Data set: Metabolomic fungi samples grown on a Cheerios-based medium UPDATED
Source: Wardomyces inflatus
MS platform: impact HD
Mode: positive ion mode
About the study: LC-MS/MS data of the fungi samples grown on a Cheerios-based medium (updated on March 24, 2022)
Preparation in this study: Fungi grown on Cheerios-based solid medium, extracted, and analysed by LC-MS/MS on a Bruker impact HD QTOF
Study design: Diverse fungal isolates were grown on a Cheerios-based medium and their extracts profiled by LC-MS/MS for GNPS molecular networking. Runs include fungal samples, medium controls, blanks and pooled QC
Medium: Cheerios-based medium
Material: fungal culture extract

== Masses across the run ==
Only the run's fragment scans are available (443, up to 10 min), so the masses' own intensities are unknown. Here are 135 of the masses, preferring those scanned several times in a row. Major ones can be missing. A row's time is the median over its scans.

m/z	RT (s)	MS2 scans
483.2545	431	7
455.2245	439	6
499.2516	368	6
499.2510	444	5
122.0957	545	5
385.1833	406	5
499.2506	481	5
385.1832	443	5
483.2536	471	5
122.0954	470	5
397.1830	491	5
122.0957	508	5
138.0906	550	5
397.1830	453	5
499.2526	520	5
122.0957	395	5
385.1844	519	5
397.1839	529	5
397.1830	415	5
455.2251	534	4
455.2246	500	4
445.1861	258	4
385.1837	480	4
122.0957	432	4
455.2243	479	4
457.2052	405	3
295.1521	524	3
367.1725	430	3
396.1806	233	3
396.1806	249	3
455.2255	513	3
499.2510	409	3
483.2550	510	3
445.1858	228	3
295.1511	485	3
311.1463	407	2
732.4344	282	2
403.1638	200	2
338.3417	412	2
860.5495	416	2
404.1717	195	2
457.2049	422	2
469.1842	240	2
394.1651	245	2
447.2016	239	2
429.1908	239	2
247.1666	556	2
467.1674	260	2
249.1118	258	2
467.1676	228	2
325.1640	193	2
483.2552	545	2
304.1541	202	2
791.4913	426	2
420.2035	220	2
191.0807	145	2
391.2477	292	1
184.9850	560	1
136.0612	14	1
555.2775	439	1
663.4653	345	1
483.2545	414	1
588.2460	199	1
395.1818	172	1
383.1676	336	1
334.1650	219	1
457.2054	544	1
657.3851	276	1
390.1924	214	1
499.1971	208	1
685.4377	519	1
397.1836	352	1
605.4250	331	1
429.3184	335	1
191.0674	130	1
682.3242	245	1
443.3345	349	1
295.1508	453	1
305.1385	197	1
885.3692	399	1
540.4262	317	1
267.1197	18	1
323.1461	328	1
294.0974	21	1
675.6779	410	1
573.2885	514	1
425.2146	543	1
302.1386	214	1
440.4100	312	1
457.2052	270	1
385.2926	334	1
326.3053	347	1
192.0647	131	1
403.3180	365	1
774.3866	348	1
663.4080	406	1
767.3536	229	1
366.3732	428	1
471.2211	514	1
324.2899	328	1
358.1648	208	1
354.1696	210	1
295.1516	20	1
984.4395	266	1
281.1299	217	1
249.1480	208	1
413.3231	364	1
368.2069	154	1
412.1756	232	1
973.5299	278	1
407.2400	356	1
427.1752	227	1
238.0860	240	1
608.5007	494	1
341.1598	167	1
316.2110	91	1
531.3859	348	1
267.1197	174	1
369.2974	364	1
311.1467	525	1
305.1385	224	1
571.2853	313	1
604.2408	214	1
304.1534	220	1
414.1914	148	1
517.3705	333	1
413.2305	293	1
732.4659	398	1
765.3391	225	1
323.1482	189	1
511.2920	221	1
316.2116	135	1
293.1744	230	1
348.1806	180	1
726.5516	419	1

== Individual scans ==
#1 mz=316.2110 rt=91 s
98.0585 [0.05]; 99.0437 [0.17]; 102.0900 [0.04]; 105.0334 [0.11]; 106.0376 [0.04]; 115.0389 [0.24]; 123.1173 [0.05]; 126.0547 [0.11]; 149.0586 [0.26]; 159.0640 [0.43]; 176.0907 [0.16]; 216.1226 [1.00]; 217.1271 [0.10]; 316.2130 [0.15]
Tentatively COC(=O)CCC(=O)OCCN1C(C)(C)CC(O)CC1(C)C or a related isomer (C16H29NO5, [M+H]+). (p = 0.52).
Fragment ions: m/z 99.0437 C5H7O2+; m/z 105.0334 C7H5O+; m/z 115.0389 C5H7O3+; m/z 123.1173 C9H15+; m/z 126.0547 C6H8NO2+; m/z 149.0586 C9H9O2+; m/z 159.0640 C7H11O4+; m/z 176.0907 C7H14NO4+; m/z 216.1226 C10H18NO4+; m/z 316.2130 C16H30NO5+ precursor
Possible structures for C16H29NO5 [M+H]+ (probability): COC(=O)CCC(=O)OCCN1C(C)(C)CC(O)CC1(C)C, p=0.41; C=C(CC(=O)OC)OOCCN1C(C)(C)CC(O)CC1(C)C, p=0.07; COC(=O)CCC(=O)OCCN1C(C)(C)CCC(O)C1(C)C, p=0.05; other, p=0.47

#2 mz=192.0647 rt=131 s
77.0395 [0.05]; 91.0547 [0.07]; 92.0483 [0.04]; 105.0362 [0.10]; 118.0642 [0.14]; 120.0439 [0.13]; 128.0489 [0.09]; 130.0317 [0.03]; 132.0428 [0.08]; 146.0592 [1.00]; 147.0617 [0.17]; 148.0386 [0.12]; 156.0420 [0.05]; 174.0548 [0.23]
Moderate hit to (2-oxo-2,3-dihydro-1H-indol-3-yl)acetic acid, c1cccc2c1C(CC(=O)O)C(O)=N2; C10H9NO3 as [M+H]+. The formula is firmer than the structure.
Fragment ions: m/z 77.0395 C6H5+; m/z 91.0547 C7H7+; m/z 118.0642 C8H8N+ (C2H2O3 lost); m/z 128.0489 C9H6N+ (CH2O2 + H2O lost); m/z 146.0592 C9H8NO+ (CH2O2 lost); m/z 174.0548 C10H8NO2+ (H2O lost)

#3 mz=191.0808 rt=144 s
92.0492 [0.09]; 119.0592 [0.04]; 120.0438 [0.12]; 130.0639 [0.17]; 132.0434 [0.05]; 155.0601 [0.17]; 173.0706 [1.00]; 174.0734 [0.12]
2-[(1S)-1-hydroxyethyl]-1H-quinazolin-4-one, C10H10N2O2, [M+H]+, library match (level 2). SMILES CC(O)c1nc(=O)c2ccccc2[nH]1.
Fragment ions: m/z 92.0492 C6H6N+ (C4H5NO2 lost); m/z 119.0592 C7H7N2+ (C3H4O2 lost); m/z 120.0438 C7H6NO+ (C3H5NO lost); m/z 130.0639 C9H8N+ (CH3NO2 lost); m/z 132.0434 C8H6NO+ (C2H5NO lost); m/z 155.0601 C10H7N2+ (2 H2O lost); m/z 173.0706 C10H9N2O+ (H2O lost)

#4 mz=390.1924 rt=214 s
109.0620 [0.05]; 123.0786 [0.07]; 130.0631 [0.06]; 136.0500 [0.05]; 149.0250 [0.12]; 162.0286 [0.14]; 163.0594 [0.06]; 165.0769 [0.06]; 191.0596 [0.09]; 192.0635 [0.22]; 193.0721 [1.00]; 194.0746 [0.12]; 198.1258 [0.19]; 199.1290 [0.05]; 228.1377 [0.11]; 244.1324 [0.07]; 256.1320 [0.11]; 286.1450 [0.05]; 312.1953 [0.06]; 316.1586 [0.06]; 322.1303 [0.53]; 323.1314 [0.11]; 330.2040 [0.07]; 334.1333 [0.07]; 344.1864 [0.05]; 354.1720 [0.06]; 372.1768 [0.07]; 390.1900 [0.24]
Formula C22H23N5O2, ion [M+H]+. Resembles Roquefortine C (C=CC(C)(C)C12CC3C(O)=NC(=Cc4cnc[nH]4)C(=O)N3C1Nc1ccccc12) but not peak for peak; possibly an isomer.
Fragment ions: m/z 162.0286 C7H4N3O2+; m/z 165.0769 C7H9N4O+; m/z 191.0596 C13H7N2+; m/z 192.0635 C8H8N4O2+•; m/z 193.0721 C8H9N4O2+; m/z 198.1258 C14H16N+; m/z 322.1303 C17H16N5O2+ (C5H8 lost); m/z 390.1900 C22H24N5O2+ precursor

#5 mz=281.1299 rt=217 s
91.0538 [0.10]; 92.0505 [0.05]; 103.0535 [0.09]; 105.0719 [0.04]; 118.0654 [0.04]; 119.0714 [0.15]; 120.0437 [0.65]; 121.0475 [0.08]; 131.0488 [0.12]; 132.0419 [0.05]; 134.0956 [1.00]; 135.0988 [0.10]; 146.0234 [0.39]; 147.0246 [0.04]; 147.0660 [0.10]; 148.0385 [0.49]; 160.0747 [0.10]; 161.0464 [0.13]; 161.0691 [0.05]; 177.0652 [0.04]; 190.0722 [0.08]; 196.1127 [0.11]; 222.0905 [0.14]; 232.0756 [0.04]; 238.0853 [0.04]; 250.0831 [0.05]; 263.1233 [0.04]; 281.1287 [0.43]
Putatively cyclopeptine (C17H16N2O2, [M+H]+): CN1C(=O)c2ccccc2NC(=O)C1Cc1ccccc1 A positional isomer or stereoisomer could give the same spectrum.
Fragment ions: m/z 91.0538 C7H7+ benzyl/tropylium; m/z 92.0505 C6H6N+; m/z 103.0535 C8H7+; m/z 118.0654 C8H8N+; m/z 120.0437 C7H6NO+; m/z 131.0488 C9H7O+; m/z 134.0956 C9H12N+; m/z 148.0385 C8H6NO2+; m/z 160.0747 C10H10NO+; m/z 161.0464 C9H7NO2+•; m/z 177.0652 C9H9N2O2+; m/z 196.1127 C14H14N+ (C3H3NO2 lost); m/z 222.0905 C15H12NO+ (C2H5NO lost); m/z 281.1287 C17H17N2O2+ precursor

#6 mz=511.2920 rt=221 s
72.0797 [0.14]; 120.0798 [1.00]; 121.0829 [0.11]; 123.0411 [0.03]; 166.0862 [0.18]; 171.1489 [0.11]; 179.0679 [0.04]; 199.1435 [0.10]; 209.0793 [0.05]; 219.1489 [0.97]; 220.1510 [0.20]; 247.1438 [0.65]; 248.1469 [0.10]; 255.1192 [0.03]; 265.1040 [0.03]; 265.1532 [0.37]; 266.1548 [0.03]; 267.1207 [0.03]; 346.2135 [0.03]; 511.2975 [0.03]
Tentatively Bilaid A, CC(C)C(NC(=O)C(N)Cc1ccccc1)C(=O)NC(C(=O)NC(Cc1ccccc1)C(=O)O)C(C)C or a related isomer (C28H38N4O5, [M+H]+). (p = 0.69).
Fragment ions: m/z 72.0797 C4H10N+; m/z 120.0798 C8H10N+; m/z 166.0862 C9H12NO2+; m/z 171.1489 C9H19N2O+; m/z 199.1435 C10H19N2O2+; m/z 219.1489 C13H19N2O+; m/z 247.1438 C14H19N2O2+; m/z 265.1532 C14H21N2O3+

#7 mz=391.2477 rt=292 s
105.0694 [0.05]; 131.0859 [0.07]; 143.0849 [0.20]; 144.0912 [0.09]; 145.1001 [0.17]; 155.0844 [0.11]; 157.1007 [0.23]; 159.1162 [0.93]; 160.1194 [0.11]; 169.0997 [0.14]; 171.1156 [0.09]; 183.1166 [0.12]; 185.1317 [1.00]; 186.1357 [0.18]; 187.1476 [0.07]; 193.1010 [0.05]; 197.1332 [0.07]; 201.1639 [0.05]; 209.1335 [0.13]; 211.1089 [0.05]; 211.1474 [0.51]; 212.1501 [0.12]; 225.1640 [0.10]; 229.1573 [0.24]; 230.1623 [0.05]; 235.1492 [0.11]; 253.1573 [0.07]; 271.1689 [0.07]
[M+H]+, C23H34O5, CCC(C)C(=O)OC1CCC=C2C=CC(C)C(CCC3CC(O)CC(=O)O3)C21, Mevastatin [level 2].
Fragment ions: m/z 105.0694 C8H9+; m/z 131.0859 C10H11+; m/z 143.0849 C11H11+; m/z 145.1001 C11H13+; m/z 155.0844 C12H11+; m/z 157.1007 C12H13+; m/z 159.1162 C12H15+; m/z 169.0997 C13H13+; m/z 171.1156 C13H15+; m/z 183.1166 C14H15+; m/z 185.1317 C14H17+; m/z 187.1476 C14H19+; m/z 193.1010 C15H13+; m/z 197.1332 C15H17+; m/z 201.1639 C15H21+; m/z 209.1335 C16H17+; m/z 211.1474 C16H19+; m/z 225.1640 C17H21+; m/z 229.1573 C16H21O+; m/z 271.1689 C18H23O2+

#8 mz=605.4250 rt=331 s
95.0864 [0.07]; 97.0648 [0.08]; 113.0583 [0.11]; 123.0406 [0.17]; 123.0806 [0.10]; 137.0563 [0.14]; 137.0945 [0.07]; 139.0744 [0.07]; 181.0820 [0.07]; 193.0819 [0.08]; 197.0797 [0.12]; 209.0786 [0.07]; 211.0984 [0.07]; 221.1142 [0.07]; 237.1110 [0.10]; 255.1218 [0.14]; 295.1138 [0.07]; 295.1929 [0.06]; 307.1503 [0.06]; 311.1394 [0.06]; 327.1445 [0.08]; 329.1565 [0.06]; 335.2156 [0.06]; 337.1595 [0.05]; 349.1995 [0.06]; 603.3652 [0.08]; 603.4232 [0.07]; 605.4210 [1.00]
Tentatively Polidocanol, CCCCCCCCCCCCOCCOCCOCCOCCOCCOCCOCCOCCOCCO or a related isomer (C30H62O10, [M+Na]+). This ion alone may not settle the call. (p = 0.56).
Fragment ions: m/z 95.0864 C7H11+; m/z 97.0648 C6H9O+; m/z 137.0945 C7H14NaO+; m/z 139.0744 C8H11O2+; m/z 255.1218 C13H19O5+; m/z 605.4210 C30H62NaO10+ precursor

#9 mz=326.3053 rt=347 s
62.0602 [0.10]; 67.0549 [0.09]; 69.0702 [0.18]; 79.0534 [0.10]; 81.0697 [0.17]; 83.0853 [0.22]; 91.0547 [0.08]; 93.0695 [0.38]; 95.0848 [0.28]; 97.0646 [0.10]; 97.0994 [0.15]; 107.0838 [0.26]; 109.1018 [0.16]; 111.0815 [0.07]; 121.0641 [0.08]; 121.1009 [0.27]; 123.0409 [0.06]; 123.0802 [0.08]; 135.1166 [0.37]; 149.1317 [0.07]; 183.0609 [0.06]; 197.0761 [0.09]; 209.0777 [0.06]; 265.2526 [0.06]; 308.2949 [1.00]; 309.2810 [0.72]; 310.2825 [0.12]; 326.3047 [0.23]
A weak lead: NAE 18:1, C20H39NO2, [M+H]+. (p = 0.51).
Fragment ions: m/z 62.0602 C2H8NO+; m/z 67.0549 C5H7+; m/z 69.0702 C5H9+; m/z 79.0534 C6H7+; m/z 81.0697 C6H9+; m/z 83.0853 C6H11+; m/z 91.0547 C7H7+; m/z 93.0695 C7H9+; m/z 95.0848 C7H11+; m/z 97.0646 C6H9O+; m/z 109.1018 C8H13+; m/z 121.0641 C8H9O+; m/z 121.1009 C9H13+; m/z 135.1166 C10H15+; m/z 149.1317 C11H17+; m/z 265.2526 C18H33O+ (C2H7NO lost); m/z 308.2949 C20H38NO+ (H2O lost); m/z 326.3047 C20H40NO2+ precursor

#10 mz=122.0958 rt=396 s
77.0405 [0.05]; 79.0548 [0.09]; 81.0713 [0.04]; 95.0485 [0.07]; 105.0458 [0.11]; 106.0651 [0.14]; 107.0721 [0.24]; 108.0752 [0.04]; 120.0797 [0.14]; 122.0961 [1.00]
Ion C8H12N+, likely [M+H]+ of C8H11N; structure open. (p = 1.00).
Fragment ions: m/z 79.0548 C6H7+ (C2H5N lost); m/z 106.0651 C7H8N+ (CH4 lost); m/z 107.0721 C7H9N+•; m/z 122.0961 C8H12N+ precursor
Possible structures for C8H11N [M+H]+ (probability): 2,4,6-Trimethylpyridine, Cc1cc(C)nc(C)c1, p=0.38; 2,3,6-trimethylpyridine, Cc1ccc(C)c(C)n1, p=0.04; other, p=0.58

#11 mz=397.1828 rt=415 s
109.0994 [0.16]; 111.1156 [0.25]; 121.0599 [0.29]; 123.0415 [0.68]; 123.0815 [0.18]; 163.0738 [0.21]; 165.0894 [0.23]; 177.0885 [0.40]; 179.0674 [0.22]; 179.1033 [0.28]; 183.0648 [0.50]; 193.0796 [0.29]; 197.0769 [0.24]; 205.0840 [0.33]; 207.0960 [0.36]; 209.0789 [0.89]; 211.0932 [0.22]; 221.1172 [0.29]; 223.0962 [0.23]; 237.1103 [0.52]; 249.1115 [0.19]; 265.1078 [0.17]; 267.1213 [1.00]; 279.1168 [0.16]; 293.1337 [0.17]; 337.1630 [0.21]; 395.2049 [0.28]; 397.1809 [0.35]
Ion C18H30NaO8+, likely [M+Na]+ of C18H30O8; structure open. This scan alone may not settle the call. (p = 0.84).
Fragment ions: m/z 111.1156 C8H15+; m/z 177.0885 C9H14NaO2+; m/z 179.1033 C9H16NaO2+; m/z 183.0648 C9H11O4+; m/z 211.0932 C9H16NaO4+; m/z 221.1172 C13H17O3+; m/z 223.0962 C12H15O4+; m/z 293.1337 C14H22NaO5+; m/z 397.1809 C18H30NaO8+ precursor

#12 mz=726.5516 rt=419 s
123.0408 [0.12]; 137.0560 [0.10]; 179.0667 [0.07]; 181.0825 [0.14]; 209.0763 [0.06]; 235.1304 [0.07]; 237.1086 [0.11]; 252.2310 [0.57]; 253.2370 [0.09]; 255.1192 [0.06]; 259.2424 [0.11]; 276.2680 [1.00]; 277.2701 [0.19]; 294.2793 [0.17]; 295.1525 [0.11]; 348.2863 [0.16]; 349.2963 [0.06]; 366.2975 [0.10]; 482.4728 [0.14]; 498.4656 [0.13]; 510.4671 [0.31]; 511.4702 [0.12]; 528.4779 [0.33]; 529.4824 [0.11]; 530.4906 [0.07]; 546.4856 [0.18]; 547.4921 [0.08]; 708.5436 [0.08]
Probably HexCer 35:3;O3, C41H75NO9, as [M+H]+. (p = 0.87).
Fragment ions: m/z 252.2310 C16H30NO+; m/z 259.2424 C19H31+; m/z 276.2680 C19H34N+; m/z 294.2793 C19H36NO+; m/z 295.1525 C16H23O5+; m/z 366.2975 C22H40NO3+; m/z 482.4728 C34H60N+; m/z 498.4656 C34H60NO+; m/z 528.4779 C35H62NO2+; m/z 530.4906 C35H64NO2+; m/z 546.4856 C35H64NO3+; m/z 547.4921 C32H67O6+; m/z 708.5436 C41H74NO8+ (H2O lost)

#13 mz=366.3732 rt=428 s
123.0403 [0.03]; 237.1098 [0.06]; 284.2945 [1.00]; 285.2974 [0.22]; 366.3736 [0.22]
Tentatively N-cyclohexyloctadecanamide, CCCCCCCCCCCCCCCCCC(=O)NC1CCCCC1 or a related isomer (C24H47NO, [M+H]+). This scan alone may not settle the call. (p = 0.68).
Fragment ions: m/z 284.2945 C18H38NO+ (C6H10 lost); m/z 366.3736 C24H48NO+ precursor

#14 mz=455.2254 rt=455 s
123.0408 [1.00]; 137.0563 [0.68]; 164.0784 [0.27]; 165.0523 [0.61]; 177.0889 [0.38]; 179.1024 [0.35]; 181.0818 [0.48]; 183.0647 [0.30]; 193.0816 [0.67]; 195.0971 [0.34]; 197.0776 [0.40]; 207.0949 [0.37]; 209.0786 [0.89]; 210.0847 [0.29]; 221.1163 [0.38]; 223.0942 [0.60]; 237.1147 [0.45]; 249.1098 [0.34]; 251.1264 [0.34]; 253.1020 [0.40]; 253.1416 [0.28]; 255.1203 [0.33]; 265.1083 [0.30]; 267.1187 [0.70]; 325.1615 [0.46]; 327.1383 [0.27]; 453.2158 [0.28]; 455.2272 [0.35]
Ion C21H36NaO9+, likely [M+Na]+ of C21H36O9; structure open. This scan alone may not settle the call. (p = 0.76).
Fragment ions: m/z 165.0523 C7H10NaO3+; m/z 177.0889 C9H14NaO2+; m/z 183.0647 C9H11O4+; m/z 193.0816 C9H14NaO3+; m/z 221.1163 C13H17O3+; m/z 223.0942 C10H16NaO4+; m/z 267.1187 C12H20NaO5+; m/z 327.1383 C14H24NaO7+; m/z 455.2272 C21H36NaO9+ precursor

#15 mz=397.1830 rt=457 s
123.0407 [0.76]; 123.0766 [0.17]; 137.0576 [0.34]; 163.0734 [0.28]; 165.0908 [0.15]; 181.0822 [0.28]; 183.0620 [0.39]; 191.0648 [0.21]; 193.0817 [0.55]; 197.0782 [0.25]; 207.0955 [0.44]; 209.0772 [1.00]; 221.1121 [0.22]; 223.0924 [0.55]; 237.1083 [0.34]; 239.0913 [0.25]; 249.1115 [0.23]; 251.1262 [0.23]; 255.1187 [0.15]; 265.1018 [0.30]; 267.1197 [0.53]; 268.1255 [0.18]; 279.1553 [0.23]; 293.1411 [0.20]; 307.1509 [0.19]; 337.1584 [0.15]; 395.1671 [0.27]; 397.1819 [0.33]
Ion C18H30NaO8+, likely [M+Na]+ of C18H30O8; structure open. This scan alone may not settle the call. (p = 0.83).
Fragment ions: m/z 163.0734 C8H12NaO2+; m/z 165.0908 C10H13O2+; m/z 183.0620 C7H12NaO4+; m/z 193.0817 C9H14NaO3+; m/z 223.0924 C10H16NaO4+; m/z 239.0913 C12H15O5+; m/z 255.1187 C11H20NaO5+; m/z 267.1197 C12H20NaO5+; m/z 279.1553 C14H24NaO4+; m/z 307.1509 C15H24NaO5+ (C3H6O3 lost); m/z 397.1819 C18H30NaO8+ precursor

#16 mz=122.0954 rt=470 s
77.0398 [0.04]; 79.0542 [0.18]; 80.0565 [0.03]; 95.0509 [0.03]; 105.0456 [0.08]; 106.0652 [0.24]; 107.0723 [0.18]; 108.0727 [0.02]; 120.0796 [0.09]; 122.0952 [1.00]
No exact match. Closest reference: 3,5-Dimethylpyridine, Cc1cncc(C)c1 ([M+H]+ 108.0808), shifted by +14.0157 (+CH2). Ion C8H12N+, neutral C8H11N. Reads as one more CH2 (methylated form or homolog). The link is tentative.
Fragment ions: m/z 79.0542 C6H7+ (C2H5N lost); m/z 106.0652 C7H8N+ (CH4 lost); m/z 107.0723 C7H9N+•; m/z 122.0952 C8H12N+ precursor

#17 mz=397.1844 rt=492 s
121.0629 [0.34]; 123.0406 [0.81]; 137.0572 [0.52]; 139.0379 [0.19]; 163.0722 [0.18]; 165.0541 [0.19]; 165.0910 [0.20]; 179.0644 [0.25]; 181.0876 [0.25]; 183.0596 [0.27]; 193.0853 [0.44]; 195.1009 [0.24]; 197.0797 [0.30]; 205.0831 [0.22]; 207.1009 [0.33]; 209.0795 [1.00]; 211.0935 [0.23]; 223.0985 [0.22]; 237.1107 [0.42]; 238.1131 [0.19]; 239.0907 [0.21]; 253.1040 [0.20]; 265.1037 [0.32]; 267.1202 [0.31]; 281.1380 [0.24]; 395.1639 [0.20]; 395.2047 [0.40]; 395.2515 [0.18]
Ion C18H30NaO8+, likely [M+Na]+ of C18H30O8; structure open. This scan alone may not settle the call. (p = 0.84).
Fragment ions: m/z 121.0629 C6H10NaO+; m/z 139.0379 C7H7O3+; m/z 163.0722 C8H12NaO2+; m/z 165.0541 C9H9O3+; m/z 165.0910 C10H13O2+; m/z 193.0853 C11H13O3+; m/z 205.0831 C10H14NaO3+; m/z 207.1009 C12H15O3+; m/z 211.0935 C9H16NaO4+; m/z 239.0907 C12H15O5+; m/z 253.1040 C11H18NaO5+; m/z 265.1037 C12H18NaO5+; m/z 281.1380 C15H21O5+

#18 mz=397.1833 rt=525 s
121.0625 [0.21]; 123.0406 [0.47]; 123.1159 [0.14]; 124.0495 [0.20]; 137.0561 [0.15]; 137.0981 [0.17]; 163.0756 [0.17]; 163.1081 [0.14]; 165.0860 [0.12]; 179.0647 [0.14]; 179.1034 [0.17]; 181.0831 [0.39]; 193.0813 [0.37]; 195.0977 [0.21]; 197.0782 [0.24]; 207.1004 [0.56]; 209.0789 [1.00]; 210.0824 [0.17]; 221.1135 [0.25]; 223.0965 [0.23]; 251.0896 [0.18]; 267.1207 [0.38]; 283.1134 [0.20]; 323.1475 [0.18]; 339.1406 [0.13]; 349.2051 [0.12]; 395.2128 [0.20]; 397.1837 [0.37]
Ion C18H30NaO8+, likely [M+Na]+ of C18H30O8; structure open. This scan alone may not settle the call. (p = 0.84).
Fragment ions: m/z 121.0625 C6H10NaO+; m/z 123.1159 C9H15+; m/z 163.0756 C10H11O2+; m/z 163.1081 C9H16NaO+; m/z 179.1034 C9H16NaO2+; m/z 207.1004 C12H15O3+; m/z 221.1135 C11H18NaO3+; m/z 223.0965 C12H15O4+; m/z 251.0896 C11H16NaO5+; m/z 283.1134 C12H20NaO6+; m/z 397.1837 C18H30NaO8+ precursor

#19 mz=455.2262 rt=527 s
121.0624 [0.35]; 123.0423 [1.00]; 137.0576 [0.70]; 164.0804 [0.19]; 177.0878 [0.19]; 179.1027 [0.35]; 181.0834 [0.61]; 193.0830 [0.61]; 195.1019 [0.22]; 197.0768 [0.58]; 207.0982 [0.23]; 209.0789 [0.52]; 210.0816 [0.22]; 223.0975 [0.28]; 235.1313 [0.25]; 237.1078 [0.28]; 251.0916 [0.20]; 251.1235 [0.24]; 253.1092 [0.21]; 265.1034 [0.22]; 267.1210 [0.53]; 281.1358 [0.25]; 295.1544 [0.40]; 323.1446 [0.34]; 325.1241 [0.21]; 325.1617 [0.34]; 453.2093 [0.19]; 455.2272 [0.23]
Ion C21H36NaO9+, likely [M+Na]+ of C21H36O9; structure open. (p = 0.81).
Fragment ions: m/z 121.0624 C6H10NaO+; m/z 177.0878 C9H14NaO2+; m/z 179.1027 C9H16NaO2+; m/z 193.0830 C9H14NaO3+; m/z 207.0982 C10H16NaO3+; m/z 223.0975 C12H15O4+; m/z 251.1235 C12H20NaO4+; m/z 265.1034 C12H18NaO5+; m/z 295.1544 C16H23O5+; m/z 323.1446 C15H24NaO6+; m/z 325.1241 C14H22NaO7+; m/z 455.2272 C21H36NaO9+ precursor

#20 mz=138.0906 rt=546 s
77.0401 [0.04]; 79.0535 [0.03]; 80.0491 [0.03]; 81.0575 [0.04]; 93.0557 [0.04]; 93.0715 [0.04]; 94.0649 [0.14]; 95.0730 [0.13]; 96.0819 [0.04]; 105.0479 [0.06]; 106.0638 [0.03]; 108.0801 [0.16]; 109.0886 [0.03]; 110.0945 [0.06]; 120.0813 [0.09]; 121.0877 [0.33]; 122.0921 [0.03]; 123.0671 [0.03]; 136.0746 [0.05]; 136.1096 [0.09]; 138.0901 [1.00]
Ion C8H12NO+, likely [M+H]+ of C8H11NO; structure open. (p = 0.91).
Fragment ions: m/z 79.0535 C6H7+ (C2H5NO lost); m/z 80.0491 C5H6N+ (C3H6O lost); m/z 94.0649 C6H8N+ (C2H4O lost); m/z 106.0638 C7H8N+ (CH4O lost); m/z 108.0801 C7H10N+ (CH2O lost); m/z 120.0813 C8H10N+ (H2O lost); m/z 121.0877 C8H11N+•; m/z 138.0901 C8H12NO+ precursor

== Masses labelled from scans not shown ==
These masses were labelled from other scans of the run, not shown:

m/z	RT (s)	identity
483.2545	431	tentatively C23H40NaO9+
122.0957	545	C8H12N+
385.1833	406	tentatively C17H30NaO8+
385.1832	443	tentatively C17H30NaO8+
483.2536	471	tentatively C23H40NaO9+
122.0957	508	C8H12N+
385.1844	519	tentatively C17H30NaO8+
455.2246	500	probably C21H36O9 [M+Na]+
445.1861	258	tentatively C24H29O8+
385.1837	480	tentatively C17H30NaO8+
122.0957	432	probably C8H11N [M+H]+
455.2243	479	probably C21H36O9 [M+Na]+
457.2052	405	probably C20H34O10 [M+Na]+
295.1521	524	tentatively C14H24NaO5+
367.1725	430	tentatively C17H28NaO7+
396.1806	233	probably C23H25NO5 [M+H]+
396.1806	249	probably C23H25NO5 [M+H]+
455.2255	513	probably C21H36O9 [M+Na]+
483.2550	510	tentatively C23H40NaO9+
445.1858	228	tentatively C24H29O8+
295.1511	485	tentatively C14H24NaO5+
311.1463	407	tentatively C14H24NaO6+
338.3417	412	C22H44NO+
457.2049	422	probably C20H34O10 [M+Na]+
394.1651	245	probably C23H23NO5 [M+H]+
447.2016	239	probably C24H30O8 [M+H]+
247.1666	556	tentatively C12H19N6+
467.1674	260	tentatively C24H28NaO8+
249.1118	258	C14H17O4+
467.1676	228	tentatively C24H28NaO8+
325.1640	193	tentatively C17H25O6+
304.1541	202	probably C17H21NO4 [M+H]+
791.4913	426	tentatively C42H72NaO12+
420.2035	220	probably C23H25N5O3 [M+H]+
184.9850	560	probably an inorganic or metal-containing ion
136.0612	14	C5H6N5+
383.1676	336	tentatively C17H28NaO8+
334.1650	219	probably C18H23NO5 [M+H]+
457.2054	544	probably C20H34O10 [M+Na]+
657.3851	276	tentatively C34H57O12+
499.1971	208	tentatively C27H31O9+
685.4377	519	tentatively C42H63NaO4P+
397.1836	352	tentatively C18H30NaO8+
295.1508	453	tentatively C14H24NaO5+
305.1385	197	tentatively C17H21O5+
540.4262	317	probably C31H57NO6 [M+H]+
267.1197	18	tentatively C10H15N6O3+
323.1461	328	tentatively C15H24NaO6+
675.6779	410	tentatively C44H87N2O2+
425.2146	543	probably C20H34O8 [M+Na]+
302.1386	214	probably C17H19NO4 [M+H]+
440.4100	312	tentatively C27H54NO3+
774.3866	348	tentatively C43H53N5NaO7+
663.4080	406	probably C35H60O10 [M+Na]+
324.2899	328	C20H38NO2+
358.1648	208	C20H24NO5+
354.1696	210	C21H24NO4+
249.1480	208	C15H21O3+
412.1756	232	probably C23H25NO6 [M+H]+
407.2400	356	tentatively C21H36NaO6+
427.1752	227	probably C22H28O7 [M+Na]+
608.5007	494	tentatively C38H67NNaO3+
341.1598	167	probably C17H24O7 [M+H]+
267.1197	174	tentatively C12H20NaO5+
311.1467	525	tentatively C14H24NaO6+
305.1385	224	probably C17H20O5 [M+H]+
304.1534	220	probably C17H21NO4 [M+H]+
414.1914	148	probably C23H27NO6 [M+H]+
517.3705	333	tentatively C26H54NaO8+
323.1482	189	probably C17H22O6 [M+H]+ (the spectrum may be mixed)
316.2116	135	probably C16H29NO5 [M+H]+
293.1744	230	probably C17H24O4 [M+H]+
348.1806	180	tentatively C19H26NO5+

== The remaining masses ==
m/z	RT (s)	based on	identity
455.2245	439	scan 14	probably C21H36O9 [M+Na]+
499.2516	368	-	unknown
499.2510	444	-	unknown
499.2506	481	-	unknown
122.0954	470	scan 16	probably C8H11N [M+H]+
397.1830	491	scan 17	probably C18H30O8 [M+Na]+
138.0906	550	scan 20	probably C8H11NO [M+H]+
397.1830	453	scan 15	probably C18H30O8 [M+Na]+
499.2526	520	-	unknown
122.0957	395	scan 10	probably C8H11N [M+H]+
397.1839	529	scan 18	probably C18H30O8 [M+Na]+
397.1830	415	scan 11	probably C18H30O8 [M+Na]+
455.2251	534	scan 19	probably C21H36O9 [M+Na]+
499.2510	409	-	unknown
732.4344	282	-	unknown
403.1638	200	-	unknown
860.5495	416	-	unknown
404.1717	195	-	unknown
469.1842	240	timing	probably [M+Na]+ of the molecule that gives 447.2016 (C24H30O8)
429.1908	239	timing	probably [M+H-H2O]+ of the molecule that gives 447.2016 (C24H30O8)
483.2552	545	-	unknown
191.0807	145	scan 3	putatively 2-[(1S)-1-hydroxyethyl]-1H-quinazolin-4-one, C10H10N2O2 [M+H]+
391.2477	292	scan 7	putatively Mevastatin, C23H34O5 [M+H]+
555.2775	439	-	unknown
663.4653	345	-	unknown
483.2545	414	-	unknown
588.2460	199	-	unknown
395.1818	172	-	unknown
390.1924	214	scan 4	tentatively Roquefortine C or an isomer, C22H23N5O2 [M+H]+
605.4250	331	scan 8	tentatively Polidocanol or an isomer, C30H62O10 [M+Na]+, usually a lab contaminant
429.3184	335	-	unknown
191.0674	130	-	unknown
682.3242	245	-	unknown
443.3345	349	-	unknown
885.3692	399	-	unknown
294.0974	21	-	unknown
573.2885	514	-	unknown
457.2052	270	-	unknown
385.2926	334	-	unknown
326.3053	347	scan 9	tentatively NAE 18:1, C20H39NO2 [M+H]+
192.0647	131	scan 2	tentatively (2-oxo-2,3-dihydro-1H-indol-3-yl)acetic acid or an isomer, C10H9NO3 [M+H]+
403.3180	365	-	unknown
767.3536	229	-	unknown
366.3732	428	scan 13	tentatively N-cyclohexyloctadecanamide or an isomer, C24H47NO [M+H]+, usually a lab contaminant
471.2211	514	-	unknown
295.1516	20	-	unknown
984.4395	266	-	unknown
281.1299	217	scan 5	putatively cyclopeptine, C17H16N2O2 [M+H]+
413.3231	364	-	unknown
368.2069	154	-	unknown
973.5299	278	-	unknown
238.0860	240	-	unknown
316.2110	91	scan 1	tentatively COC(=O)CCC(=O)OCCN1C(C)(C)CC(O)CC1(C)C or an isomer, C16H29NO5 [M+H]+, usually a lab contaminant
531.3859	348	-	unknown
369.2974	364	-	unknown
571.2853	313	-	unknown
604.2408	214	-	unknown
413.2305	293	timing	probably [M+Na]+ of the molecule that gives 391.2477 (putatively Mevastatin)
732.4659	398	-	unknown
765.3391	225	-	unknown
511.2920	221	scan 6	tentatively Bilaid A or an isomer, C28H38N4O5 [M+H]+
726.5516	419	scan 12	likely HexCer 35:3;O3, C41H75NO9 [M+H]+

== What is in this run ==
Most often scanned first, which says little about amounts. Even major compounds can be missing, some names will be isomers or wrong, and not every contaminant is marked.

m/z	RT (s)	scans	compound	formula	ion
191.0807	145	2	putatively 2-[(1S)-1-hydroxyethyl]-1H-quinazolin-4-one	C10H10N2O2	[M+H]+
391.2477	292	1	putatively Mevastatin	C23H34O5	[M+H]+
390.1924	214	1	tentatively Roquefortine C or an isomer	C22H23N5O2	[M+H]+
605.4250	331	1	tentatively Polidocanol or an isomer, usually a lab contaminant	C30H62O10	[M+Na]+
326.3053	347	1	tentatively NAE 18:1	C20H39NO2	[M+H]+
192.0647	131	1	tentatively (2-oxo-2,3-dihydro-1H-indol-3-yl)acetic acid or an isomer	C10H9NO3	[M+H]+
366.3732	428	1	tentatively N-cyclohexyloctadecanamide or an isomer, usually a lab contaminant	C24H47NO	[M+H]+
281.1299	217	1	putatively cyclopeptine	C17H16N2O2	[M+H]+
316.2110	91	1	tentatively COC(=O)CCC(=O)OCCN1C(C)(C)CC(O)CC1(C)C or an isomer, usually a lab contaminant	C16H29NO5	[M+H]+
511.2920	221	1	tentatively Bilaid A or an isomer	C28H38N4O5	[M+H]+
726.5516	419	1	likely HexCer 35:3;O3	C41H75NO9	[M+H]+